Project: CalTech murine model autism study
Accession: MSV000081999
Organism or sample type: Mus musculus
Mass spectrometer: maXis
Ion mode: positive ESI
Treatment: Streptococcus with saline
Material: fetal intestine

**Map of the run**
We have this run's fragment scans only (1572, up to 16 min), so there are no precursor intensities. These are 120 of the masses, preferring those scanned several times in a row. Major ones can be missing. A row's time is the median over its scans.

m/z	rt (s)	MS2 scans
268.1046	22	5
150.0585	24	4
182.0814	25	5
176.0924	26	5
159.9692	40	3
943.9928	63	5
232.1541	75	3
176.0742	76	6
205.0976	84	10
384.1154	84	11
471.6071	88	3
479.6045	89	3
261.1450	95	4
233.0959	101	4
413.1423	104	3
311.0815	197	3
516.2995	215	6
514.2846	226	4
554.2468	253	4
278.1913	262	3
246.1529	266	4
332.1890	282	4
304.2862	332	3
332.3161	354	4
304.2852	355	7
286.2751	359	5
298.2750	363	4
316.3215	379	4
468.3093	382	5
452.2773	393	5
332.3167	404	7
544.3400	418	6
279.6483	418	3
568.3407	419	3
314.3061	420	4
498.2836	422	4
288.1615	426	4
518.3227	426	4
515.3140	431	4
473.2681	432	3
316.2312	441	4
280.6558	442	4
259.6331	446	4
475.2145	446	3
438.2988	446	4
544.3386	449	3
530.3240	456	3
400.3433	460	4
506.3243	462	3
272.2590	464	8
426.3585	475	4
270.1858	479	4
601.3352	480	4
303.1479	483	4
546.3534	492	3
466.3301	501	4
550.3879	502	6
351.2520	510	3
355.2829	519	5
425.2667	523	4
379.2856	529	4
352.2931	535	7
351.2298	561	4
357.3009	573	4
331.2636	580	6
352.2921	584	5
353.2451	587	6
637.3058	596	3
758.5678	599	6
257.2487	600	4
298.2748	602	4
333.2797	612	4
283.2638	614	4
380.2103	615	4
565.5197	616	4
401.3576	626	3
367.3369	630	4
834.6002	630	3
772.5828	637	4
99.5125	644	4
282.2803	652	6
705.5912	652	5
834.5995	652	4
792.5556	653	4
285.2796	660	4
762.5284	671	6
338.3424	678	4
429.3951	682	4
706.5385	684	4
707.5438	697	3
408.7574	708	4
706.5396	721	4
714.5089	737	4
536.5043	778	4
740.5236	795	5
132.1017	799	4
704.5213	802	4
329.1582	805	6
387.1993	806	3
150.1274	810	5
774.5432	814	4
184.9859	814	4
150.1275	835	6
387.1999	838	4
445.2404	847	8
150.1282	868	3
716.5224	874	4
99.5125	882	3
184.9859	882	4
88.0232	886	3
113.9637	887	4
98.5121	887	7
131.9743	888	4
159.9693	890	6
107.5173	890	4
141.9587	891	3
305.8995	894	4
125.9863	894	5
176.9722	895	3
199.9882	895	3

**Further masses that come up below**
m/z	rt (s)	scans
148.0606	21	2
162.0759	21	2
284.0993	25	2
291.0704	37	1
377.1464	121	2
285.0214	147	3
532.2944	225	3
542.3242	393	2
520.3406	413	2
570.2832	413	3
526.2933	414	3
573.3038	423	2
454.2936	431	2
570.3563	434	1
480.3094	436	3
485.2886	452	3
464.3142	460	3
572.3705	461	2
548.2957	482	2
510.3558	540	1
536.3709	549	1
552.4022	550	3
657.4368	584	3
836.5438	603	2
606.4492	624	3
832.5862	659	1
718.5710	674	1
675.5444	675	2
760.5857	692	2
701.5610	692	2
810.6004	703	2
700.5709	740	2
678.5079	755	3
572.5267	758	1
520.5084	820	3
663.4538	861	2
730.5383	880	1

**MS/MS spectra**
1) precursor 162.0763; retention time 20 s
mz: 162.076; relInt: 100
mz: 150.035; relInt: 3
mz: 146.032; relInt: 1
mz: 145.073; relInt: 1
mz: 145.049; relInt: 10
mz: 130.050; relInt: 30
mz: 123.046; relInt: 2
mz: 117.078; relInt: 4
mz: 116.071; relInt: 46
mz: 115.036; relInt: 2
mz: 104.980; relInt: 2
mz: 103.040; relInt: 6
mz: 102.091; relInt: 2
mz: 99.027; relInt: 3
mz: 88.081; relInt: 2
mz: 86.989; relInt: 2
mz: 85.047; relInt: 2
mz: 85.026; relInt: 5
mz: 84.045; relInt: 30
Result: [M+H]+ of C6H11NO4, probably Glutamic acid gamma methyl ester, COC(=O)CCC(N)C(=O)O. (p = 0.83). Class: Carboxylic acids and derivatives.
Peaks: 84.045 C4H6NO+ (C2H6O3 lost); 103.040 C4H7O3+ (C2H5NO lost); 116.071 C5H10NO2+ (CH2O2 lost); 130.050 C5H8NO3+ (CH4O lost); 145.049 C6H9O4+ (NH3 lost); 162.076 C6H12NO4+ (precursor)
Structure candidates for C6H11NO4 [M+H]+, most likely first: Glutamic acid gamma methyl ester, COC(=O)CCC(N)C(=O)O, p=0.83; other, p=0.17

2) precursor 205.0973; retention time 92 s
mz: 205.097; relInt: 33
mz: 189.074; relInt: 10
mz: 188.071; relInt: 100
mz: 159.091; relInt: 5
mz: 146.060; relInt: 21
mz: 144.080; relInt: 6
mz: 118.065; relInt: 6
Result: [M+H]+ of Tryptophan (C11H12N2O2); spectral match. NC(Cc1c[nH]c2ccccc12)C(=O)O Ambiguous: O=C(O)CNCc1c[nH]c2ccccc12 fits too. (Organoheterocyclic compounds / Indoles and derivatives).
Peaks: 118.065 C8H8N+ (C3H5NO2 lost); 144.080 C10H10N+ (CH3NO2 lost); 146.060 C9H8NO+ (C2H5NO lost); 159.091 C10H11N2+ (CH2O2 lost); 188.071 C11H10NO2+ (NH3 lost); 205.097 C11H13N2O2+ (precursor)

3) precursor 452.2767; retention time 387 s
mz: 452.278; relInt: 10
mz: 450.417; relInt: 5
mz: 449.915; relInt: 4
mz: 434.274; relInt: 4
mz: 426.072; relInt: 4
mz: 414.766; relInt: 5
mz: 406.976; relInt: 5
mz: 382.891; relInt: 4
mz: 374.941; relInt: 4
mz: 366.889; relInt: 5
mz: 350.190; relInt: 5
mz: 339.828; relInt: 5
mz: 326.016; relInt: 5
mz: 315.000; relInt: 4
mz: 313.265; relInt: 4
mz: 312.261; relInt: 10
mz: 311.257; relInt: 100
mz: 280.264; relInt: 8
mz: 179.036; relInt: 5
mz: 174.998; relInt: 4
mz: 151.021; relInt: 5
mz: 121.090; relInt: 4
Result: lysophosphatidylethanolamine; LPE 16:1; C21H42NO7P; [M+H]+. Double-bond position and branching are not determined.
Peaks: 280.264 C18H34NO+; 311.257 C19H35O3+; 452.278 C21H43NO7P+ (precursor)

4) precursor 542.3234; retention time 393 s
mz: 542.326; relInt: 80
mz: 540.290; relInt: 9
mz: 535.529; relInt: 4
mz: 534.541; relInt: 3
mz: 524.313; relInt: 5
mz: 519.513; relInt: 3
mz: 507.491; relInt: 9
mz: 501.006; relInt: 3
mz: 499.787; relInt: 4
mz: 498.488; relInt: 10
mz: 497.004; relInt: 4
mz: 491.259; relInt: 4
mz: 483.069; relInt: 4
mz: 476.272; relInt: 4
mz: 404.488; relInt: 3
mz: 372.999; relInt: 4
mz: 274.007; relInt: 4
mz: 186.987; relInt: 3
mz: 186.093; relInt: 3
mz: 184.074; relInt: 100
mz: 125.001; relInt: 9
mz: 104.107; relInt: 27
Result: [M+H]+ of LPC 20:5, C28H48NO7P (rule-based lipid annotation).
Peaks: 104.107 C5H14NO+; 125.001 C2H6O4P+; 184.074 C5H15NO4P+; 524.313 C28H47NO6P+ (H2O lost); 542.326 C28H49NO7P+ (precursor)

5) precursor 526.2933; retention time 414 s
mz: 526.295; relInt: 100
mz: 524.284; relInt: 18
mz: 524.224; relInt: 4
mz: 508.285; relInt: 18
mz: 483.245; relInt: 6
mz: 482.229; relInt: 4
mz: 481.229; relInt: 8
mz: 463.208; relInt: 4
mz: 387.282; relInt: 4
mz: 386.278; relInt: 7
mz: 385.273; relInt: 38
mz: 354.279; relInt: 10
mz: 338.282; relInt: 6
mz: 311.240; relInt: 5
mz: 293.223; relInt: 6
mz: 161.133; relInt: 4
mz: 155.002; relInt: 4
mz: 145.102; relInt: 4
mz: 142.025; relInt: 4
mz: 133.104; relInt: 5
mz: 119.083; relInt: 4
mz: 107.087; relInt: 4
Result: [M+H]+ of LPE 22:6, C27H44NO7P (rule-based lipid annotation).
Peaks: 161.133 C12H17+; 293.223 C15H34O3P+; 354.279 C24H36NO+; 385.273 C25H37O3+; 482.229 C24H37NO7P+ (C3H8 lost); 526.295 C27H45NO7P+ (precursor)

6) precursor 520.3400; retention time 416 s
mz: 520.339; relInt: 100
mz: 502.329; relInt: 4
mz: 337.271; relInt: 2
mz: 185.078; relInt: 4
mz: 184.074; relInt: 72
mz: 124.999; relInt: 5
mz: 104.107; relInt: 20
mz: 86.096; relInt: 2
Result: Level 3: LPC 18:2 | C26H50NO7P | [M+H]+. The chain is known only by its carbons and double bonds.
Peaks: 104.107 C5H14NO+; 124.999 C2H6O4P+; 184.074 C5H15NO4P+; 502.329 C26H49NO6P+ (H2O lost); 520.339 C26H51NO7P+ (precursor)

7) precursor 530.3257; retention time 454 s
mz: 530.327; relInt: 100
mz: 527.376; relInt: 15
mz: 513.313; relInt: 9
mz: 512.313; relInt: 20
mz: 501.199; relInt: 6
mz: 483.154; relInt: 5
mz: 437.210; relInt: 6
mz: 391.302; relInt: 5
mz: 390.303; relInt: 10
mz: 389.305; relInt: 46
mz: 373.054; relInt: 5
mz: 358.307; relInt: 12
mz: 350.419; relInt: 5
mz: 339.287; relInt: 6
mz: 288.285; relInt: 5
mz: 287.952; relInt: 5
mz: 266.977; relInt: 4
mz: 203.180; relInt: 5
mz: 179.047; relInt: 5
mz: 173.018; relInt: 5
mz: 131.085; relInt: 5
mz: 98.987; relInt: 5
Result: Level 3: LPE 22:4 | C27H48NO7P | [M+H]+.
Peaks: 131.085 C10H11+; 179.047 C6H12O4P+; 203.180 C15H23+; 389.305 C25H41O3+; 512.313 C27H47NO6P+ (H2O lost); 530.327 C27H49NO7P+ (precursor)

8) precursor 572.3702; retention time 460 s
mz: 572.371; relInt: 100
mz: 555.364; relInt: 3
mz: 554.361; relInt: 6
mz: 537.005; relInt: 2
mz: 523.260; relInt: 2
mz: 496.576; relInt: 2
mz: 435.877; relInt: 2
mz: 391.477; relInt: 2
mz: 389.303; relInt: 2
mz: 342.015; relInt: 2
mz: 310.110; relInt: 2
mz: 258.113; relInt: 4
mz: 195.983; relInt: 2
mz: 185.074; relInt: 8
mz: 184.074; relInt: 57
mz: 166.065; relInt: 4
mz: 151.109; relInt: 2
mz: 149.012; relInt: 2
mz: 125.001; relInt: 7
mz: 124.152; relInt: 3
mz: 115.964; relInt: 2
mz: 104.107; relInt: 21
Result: Level 3: LPC 22:4 | C30H54NO7P | [M+H]+.
Peaks: 104.107 C5H14NO+; 166.065 C12H8N+; 184.074 C5H15NO4P+; 258.113 C15H16NO3+; 554.361 C30H53NO6P+ (H2O lost); 572.371 C30H55NO7P+ (precursor)

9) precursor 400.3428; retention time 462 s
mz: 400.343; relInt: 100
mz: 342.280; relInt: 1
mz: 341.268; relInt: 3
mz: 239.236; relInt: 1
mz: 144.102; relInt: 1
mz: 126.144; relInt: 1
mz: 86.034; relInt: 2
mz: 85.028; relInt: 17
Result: acylcarnitine; CAR 16:0; C23H45NO4; [M+H]+. The spectrum gives chain length, not branching or attachment site.
Peaks: 85.028 C4H5O2+; 144.102 C7H14NO2+; 239.236 C16H31O+; 341.268 C20H37O4+ (C3H9N lost); 400.343 C23H46NO4+ (precursor)

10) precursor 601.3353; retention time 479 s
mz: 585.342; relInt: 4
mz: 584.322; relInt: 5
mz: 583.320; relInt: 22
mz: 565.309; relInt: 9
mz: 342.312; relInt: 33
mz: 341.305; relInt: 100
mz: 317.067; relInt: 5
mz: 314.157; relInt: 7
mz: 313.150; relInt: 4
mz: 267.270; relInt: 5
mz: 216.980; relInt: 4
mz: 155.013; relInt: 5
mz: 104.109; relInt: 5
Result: [M+H]+ of LPI 18:0, C27H53O12P. (p = 0.91).
Peaks: 341.305 C21H41O3+

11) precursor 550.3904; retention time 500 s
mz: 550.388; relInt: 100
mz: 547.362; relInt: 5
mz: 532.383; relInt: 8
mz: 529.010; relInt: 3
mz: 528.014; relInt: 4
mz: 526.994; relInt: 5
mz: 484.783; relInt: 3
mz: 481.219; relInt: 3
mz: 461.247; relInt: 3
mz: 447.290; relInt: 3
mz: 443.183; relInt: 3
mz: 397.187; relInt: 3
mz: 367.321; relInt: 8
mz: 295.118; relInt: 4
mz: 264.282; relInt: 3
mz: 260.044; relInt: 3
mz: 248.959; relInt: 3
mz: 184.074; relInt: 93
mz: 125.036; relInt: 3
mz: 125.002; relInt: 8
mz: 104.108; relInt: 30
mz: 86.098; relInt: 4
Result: [M+H]+ of LPC 20:1, C28H56NO7P. (p = 0.94).
Peaks: 104.108 C5H14NO+; 184.074 C5H15NO4P+; 367.321 C23H43O3+; 550.388 C28H57NO7P+ (precursor)

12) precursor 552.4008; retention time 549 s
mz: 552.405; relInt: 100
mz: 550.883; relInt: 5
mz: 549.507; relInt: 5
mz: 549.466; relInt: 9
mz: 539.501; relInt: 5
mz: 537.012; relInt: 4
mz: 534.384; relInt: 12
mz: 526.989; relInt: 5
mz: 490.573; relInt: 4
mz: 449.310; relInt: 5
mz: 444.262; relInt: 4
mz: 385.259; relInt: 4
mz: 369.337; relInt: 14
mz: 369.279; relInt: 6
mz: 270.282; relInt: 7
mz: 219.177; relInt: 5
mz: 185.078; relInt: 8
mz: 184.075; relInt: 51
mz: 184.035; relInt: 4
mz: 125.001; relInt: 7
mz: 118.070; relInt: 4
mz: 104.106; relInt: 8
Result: [M+H]+ of LPC 20:0, C28H58NO7P (rule-based lipid annotation).
Peaks: 104.106 C5H14NO+; 184.075 C12H10NO+; 369.337 C23H45O3+; 552.405 C28H59NO7P+ (precursor)

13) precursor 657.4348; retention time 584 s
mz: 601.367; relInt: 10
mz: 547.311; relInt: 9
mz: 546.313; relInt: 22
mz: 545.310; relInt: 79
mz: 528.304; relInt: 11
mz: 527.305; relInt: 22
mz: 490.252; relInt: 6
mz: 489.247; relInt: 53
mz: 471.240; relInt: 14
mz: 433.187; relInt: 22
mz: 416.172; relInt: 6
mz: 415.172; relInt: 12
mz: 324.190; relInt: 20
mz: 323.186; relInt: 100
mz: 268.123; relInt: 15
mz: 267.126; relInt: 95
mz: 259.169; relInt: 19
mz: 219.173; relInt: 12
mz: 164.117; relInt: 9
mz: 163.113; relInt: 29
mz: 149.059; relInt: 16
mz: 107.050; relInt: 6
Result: [M+H]+ of C39H60O8; best candidate, uncertain: CC(C)(C)c1cc(CCC(=O)OCC(CO)(CO)COC(=O)CCc2cc(C(C)(C)C)c(O)c(C(C)(C)C)c2)cc(C(C)(C)C)c1O. (p = 0.59). Class: Benzene and substituted derivatives. A better scan would help confirm this.
Peaks: 149.059 C9H9O2+; 219.173 C15H23O+; 259.169 C17H23O2+; 268.123 C21H16+•; 323.186 C18H27O5+; 433.187 C23H29O8+; 489.247 C27H37O8+; 545.310 C31H45O8+
Structure candidates for C39H60O8 [M+H]+, most likely first: CC(C)(C)c1cc(CCC(=O)OCC(CO)(CO)COC(=O)CCc2cc(C(C)(C)C)c(O)c(C(C)(C)C)c2)cc(C(C)(C)C)c1O, p=0.59; CC(C)(C)c1cc(CCC(=O)OCC(C)(COC(=O)CCc2cc(C(C)(C)C)c(O)c(C(C)(C)C)c2)C(O)O)cc(C(C)(C)C)c1O, p=0.05; other, p=0.36

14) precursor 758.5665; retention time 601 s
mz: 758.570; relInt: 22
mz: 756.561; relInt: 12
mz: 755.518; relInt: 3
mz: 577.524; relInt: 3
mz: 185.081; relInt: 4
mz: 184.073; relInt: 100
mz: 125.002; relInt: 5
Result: PC 34:2, C42H80NO8P, [M+H]+; phosphatidylcholine by its class-specific fragments.
Peaks: 184.073 C5H15NO4P+; 758.570 C42H81NO8P+ (precursor)

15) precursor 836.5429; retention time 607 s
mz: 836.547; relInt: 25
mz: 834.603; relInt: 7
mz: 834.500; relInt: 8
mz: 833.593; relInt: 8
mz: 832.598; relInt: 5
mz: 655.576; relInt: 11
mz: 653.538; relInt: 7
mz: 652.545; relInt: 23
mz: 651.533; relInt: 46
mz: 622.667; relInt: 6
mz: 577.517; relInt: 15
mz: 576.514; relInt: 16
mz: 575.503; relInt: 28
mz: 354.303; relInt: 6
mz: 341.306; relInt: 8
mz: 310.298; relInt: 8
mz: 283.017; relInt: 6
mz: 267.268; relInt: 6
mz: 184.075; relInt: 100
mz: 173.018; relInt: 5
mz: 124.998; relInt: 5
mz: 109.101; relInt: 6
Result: Lipid: PS 40:6 (C46H78NO10P, [M+H]+).
Peaks: 109.101 C8H13+; 267.268 C18H35O+; 341.306 C21H41O3+; 575.503 C37H67O4+; 577.517 C37H69O4+; 652.545 C39H75NO4P+; 836.547 C46H79NO10P+ (precursor)

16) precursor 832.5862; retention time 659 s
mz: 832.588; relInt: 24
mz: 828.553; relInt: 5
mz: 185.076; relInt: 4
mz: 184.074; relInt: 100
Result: Lipid: PC 40:7 (C48H82NO8P, [M+H]+).
Peaks: 184.074 C5H15NO4P+; 832.588 C48H83NO8P+ (precursor)

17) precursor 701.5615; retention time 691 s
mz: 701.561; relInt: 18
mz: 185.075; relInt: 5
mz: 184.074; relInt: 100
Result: [M+H]+ of SM 34:2;O2, C39H77N2O6P. (p = 0.99).
Peaks: 184.074 C5H15NO4P+; 701.561 C39H78N2O6P+ (precursor)

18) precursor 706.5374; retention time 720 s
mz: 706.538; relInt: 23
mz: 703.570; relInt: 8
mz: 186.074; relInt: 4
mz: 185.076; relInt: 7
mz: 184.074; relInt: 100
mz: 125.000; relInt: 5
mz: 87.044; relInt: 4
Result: [M+H]+ of PC 30:0, C38H76NO8P (rule-based lipid annotation).
Peaks: 87.044 C4H7O2+; 125.000 C2H6O4P+; 184.074 C5H15NO4P+; 706.538 C38H77NO8P+ (precursor)

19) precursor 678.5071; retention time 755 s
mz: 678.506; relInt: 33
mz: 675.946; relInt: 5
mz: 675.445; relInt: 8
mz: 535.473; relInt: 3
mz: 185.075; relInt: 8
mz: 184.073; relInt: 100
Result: Level 3: PC 28:0 | C36H72NO8P | [M+H]+.
Peaks: 184.073 C5H15NO4P+; 678.506 C36H73NO8P+ (precursor)

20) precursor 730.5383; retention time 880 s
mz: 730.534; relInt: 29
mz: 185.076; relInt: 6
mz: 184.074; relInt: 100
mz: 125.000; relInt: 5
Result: Lipid: PC 32:2 (C40H76NO8P, [M+H]+). Only the total of carbons and double bonds is known.
Peaks: 125.000 C2H6O4P+; 184.074 C5H15NO4P+; 730.534 C40H77NO8P+ (precursor)

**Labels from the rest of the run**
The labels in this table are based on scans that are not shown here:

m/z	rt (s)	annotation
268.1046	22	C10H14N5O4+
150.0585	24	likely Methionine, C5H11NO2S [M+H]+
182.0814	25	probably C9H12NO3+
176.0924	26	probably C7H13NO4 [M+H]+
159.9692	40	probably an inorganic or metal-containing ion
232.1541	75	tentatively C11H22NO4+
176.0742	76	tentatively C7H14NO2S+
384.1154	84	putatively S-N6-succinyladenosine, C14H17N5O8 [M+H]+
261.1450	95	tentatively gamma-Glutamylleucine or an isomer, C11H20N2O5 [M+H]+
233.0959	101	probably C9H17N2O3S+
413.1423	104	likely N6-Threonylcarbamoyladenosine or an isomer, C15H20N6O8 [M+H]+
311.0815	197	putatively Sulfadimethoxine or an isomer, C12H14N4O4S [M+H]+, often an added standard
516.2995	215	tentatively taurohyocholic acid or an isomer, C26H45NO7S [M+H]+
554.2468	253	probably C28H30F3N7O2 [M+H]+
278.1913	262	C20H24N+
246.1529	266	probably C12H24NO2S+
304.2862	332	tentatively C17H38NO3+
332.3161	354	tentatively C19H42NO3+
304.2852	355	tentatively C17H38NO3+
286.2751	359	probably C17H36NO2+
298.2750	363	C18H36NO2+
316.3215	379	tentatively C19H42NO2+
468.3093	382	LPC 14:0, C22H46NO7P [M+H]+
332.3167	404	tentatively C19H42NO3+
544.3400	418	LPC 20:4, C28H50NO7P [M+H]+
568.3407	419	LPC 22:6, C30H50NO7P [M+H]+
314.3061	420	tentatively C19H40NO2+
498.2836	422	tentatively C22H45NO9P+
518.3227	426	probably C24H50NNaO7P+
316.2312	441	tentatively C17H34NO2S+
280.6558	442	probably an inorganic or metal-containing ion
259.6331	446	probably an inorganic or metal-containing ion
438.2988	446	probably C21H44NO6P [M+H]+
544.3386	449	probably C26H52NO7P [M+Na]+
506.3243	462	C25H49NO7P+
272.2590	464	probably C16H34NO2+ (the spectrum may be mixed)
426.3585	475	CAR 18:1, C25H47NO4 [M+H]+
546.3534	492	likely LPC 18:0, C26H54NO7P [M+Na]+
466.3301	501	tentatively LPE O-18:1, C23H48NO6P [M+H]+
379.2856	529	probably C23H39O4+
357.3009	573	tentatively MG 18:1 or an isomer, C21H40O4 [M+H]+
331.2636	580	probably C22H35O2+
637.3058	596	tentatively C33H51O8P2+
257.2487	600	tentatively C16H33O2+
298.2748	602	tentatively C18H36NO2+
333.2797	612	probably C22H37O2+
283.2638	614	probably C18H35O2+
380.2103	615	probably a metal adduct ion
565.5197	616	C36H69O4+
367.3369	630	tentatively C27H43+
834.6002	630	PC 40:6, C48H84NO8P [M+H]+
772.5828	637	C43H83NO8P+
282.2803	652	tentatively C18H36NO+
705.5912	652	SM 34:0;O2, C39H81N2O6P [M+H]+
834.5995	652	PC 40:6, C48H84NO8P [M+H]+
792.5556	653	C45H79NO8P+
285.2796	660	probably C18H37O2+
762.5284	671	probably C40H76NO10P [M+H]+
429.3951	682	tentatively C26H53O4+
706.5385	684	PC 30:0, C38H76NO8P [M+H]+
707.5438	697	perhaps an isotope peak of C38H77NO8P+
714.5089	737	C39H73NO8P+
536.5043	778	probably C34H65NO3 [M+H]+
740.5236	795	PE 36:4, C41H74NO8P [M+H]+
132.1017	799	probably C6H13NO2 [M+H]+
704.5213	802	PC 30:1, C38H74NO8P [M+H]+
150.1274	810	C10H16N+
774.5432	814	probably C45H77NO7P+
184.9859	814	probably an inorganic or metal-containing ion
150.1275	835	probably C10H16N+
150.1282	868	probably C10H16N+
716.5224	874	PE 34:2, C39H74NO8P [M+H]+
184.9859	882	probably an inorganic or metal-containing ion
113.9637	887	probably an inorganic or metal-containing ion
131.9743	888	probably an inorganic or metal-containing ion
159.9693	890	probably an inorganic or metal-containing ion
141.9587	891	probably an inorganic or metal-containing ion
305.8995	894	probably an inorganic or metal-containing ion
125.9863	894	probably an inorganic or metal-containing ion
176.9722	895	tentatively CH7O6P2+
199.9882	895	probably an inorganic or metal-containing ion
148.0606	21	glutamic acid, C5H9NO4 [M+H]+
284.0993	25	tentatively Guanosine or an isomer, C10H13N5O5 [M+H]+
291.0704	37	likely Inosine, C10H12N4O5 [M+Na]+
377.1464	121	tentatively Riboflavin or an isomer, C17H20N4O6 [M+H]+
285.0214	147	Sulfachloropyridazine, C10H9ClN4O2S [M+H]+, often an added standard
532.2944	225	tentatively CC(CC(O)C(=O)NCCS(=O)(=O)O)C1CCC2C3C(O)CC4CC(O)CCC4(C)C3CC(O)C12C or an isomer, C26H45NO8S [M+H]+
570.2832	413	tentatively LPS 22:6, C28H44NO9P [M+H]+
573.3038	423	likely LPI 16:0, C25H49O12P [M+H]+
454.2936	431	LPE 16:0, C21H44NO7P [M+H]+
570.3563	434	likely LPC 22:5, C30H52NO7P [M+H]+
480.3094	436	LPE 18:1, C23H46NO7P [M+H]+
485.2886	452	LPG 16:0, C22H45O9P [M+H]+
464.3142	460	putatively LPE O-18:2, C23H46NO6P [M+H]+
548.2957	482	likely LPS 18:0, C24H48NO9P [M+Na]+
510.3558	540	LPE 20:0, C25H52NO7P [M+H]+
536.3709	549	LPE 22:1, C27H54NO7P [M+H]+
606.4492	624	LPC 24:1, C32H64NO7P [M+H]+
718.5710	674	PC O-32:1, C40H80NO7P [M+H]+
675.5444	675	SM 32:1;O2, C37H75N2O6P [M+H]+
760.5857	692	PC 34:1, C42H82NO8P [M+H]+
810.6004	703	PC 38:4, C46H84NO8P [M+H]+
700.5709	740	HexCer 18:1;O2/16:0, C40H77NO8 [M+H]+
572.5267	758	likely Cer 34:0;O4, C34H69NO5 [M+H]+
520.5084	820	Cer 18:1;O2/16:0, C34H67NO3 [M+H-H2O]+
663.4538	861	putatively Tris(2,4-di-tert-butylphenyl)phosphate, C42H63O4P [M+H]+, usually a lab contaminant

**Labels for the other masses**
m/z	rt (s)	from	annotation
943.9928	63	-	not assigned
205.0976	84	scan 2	putatively Tryptophan or an isomer, C11H12N2O2 [M+H]+
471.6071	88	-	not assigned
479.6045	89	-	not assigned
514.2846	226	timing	probably [M+H-H2O]+ of the molecule that gives 532.2944 (C26H45NO8S)
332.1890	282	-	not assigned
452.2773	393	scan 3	LPE 16:1, C21H42NO7P [M+H]+
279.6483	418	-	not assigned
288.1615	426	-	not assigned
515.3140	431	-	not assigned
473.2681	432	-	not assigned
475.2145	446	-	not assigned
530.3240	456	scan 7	LPE 22:4, C27H48NO7P [M+H]+
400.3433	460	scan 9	CAR 16:0, C23H45NO4 [M+H]+
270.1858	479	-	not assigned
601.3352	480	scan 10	LPI 18:0, C27H53O12P [M+H]+
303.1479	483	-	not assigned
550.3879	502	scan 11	LPC 20:1, C28H56NO7P [M+H]+
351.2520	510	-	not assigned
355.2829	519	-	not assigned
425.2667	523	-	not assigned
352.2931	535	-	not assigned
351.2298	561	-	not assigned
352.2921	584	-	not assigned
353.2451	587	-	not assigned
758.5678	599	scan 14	PC 34:2, C42H80NO8P [M+H]+
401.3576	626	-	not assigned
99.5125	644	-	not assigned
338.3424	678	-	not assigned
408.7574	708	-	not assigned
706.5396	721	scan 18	PC 30:0, C38H76NO8P [M+H]+
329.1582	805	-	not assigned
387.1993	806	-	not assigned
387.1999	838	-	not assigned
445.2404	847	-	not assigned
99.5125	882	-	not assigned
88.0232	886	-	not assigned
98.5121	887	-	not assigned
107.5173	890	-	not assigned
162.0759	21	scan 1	likely Glutamic acid gamma methyl ester, C6H11NO4 [M+H]+
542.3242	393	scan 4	LPC 20:5, C28H48NO7P [M+H]+
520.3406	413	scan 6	LPC 18:2, C26H50NO7P [M+H]+
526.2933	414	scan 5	LPE 22:6, C27H44NO7P [M+H]+
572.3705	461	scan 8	LPC 22:4, C30H54NO7P [M+H]+
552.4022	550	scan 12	LPC 20:0, C28H58NO7P [M+H]+
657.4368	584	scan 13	tentatively CC(C)(C)c1cc(CCC(=O)OCC(CO)(CO)COC(=O)CCc2cc(C(C)(C)C)c(O)c(C(C)(C)C)c2)cc(C(C)(C)C)c1O, C39H60O8 [M+H]+, usually a lab contaminant
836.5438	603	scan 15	PS 40:6, C46H78NO10P [M+H]+
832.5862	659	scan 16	PC 40:7, C48H82NO8P [M+H]+
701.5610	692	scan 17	SM 34:2;O2, C39H77N2O6P [M+H]+
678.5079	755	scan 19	PC 28:0, C36H72NO8P [M+H]+
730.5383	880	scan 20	PC 32:2, C40H76NO8P [M+H]+

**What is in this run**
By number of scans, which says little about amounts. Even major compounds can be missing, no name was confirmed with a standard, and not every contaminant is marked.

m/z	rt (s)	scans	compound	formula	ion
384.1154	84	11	putatively S-N6-succinyladenosine	C14H17N5O8	[M+H]+
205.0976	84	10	putatively Tryptophan or an isomer	C11H12N2O2	[M+H]+
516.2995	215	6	tentatively taurohyocholic acid or an isomer	C26H45NO7S	[M+H]+
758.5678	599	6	PC 34:2	C42H80NO8P	[M+H]+
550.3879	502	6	LPC 20:1	C28H56NO7P	[M+H]+
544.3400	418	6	LPC 20:4	C28H50NO7P	[M+H]+
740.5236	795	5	PE 36:4	C41H74NO8P	[M+H]+
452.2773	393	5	LPE 16:1	C21H42NO7P	[M+H]+
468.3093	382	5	LPC 14:0	C22H46NO7P	[M+H]+
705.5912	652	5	SM 34:0;O2	C39H81N2O6P	[M+H]+
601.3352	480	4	LPI 18:0	C27H53O12P	[M+H]+
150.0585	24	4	likely Methionine	C5H11NO2S	[M+H]+
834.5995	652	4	PC 40:6	C48H84NO8P	[M+H]+
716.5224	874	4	PE 34:2	C39H74NO8P	[M+H]+
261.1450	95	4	tentatively gamma-Glutamylleucine or an isomer	C11H20N2O5	[M+H]+
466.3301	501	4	tentatively LPE O-18:1	C23H48NO6P	[M+H]+
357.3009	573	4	tentatively MG 18:1 or an isomer	C21H40O4	[M+H]+
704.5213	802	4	PC 30:1	C38H74NO8P	[M+H]+
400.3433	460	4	CAR 16:0	C23H45NO4	[M+H]+
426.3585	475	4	CAR 18:1	C25H47NO4	[M+H]+
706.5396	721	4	PC 30:0	C38H76NO8P	[M+H]+
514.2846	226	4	tentatively CC(CC(O)C(=O)NCCS(=O)(=O)O)C1CCC2C3C(O)CC4CC(O)CCC4(C)C3CC(O)C12C or an isomer	C26H45NO8S	probably [M+H-H2O]+
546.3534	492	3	likely LPC 18:0	C26H54NO7P	[M+Na]+
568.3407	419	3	LPC 22:6	C30H50NO7P	[M+H]+
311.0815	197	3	putatively Sulfadimethoxine or an isomer, often an added standard	C12H14N4O4S	[M+H]+
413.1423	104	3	likely N6-Threonylcarbamoyladenosine or an isomer	C15H20N6O8	[M+H]+
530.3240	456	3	LPE 22:4	C27H48NO7P	[M+H]+
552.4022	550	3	LPC 20:0	C28H58NO7P	[M+H]+
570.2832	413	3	tentatively LPS 22:6	C28H44NO9P	[M+H]+
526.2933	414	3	LPE 22:6	C27H44NO7P	[M+H]+
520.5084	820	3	Cer 18:1;O2/16:0	C34H67NO3	[M+H-H2O]+
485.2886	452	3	LPG 16:0	C22H45O9P	[M+H]+
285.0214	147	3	Sulfachloropyridazine, often an added standard	C10H9ClN4O2S	[M+H]+
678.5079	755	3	PC 28:0	C36H72NO8P	[M+H]+
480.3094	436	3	LPE 18:1	C23H46NO7P	[M+H]+
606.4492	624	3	LPC 24:1	C32H64NO7P	[M+H]+
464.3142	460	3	putatively LPE O-18:2	C23H46NO6P	[M+H]+
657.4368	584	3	tentatively CC(C)(C)c1cc(CCC(=O)OCC(CO)(CO)COC(=O)CCc2cc(C(C)(C)C)c(O)c(C(C)(C)C)c2)cc(C(C)(C)C)c1O, usually a lab contaminant	C39H60O8	[M+H]+
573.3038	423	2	likely LPI 16:0	C25H49O12P	[M+H]+
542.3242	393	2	LPC 20:5	C28H48NO7P	[M+H]+
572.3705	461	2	LPC 22:4	C30H54NO7P	[M+H]+
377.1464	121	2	tentatively Riboflavin or an isomer	C17H20N4O6	[M+H]+
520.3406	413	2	LPC 18:2	C26H50NO7P	[M+H]+
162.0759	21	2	likely Glutamic acid gamma methyl ester	C6H11NO4	[M+H]+
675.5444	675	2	SM 32:1;O2	C37H75N2O6P	[M+H]+
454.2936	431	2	LPE 16:0	C21H44NO7P	[M+H]+
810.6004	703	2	PC 38:4	C46H84NO8P	[M+H]+
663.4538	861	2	putatively Tris(2,4-di-tert-butylphenyl)phosphate, usually a lab contaminant	C42H63O4P	[M+H]+
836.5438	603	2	PS 40:6	C46H78NO10P	[M+H]+
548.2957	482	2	likely LPS 18:0	C24H48NO9P	[M+Na]+
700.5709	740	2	HexCer 18:1;O2/16:0	C40H77NO8	[M+H]+
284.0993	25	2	tentatively Guanosine or an isomer	C10H13N5O5	[M+H]+
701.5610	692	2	SM 34:2;O2	C39H77N2O6P	[M+H]+
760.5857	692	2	PC 34:1	C42H82NO8P	[M+H]+
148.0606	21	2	glutamic acid	C5H9NO4	[M+H]+
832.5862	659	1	PC 40:7	C48H82NO8P	[M+H]+
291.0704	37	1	likely Inosine	C10H12N4O5	[M+Na]+
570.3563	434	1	likely LPC 22:5	C30H52NO7P	[M+H]+
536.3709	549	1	LPE 22:1	C27H54NO7P	[M+H]+
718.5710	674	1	PC O-32:1	C40H80NO7P	[M+H]+
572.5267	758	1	likely Cer 34:0;O4	C34H69NO5	[M+H]+
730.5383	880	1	PC 32:2	C40H76NO8P	[M+H]+
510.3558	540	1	LPE 20:0	C25H52NO7P	[M+H]+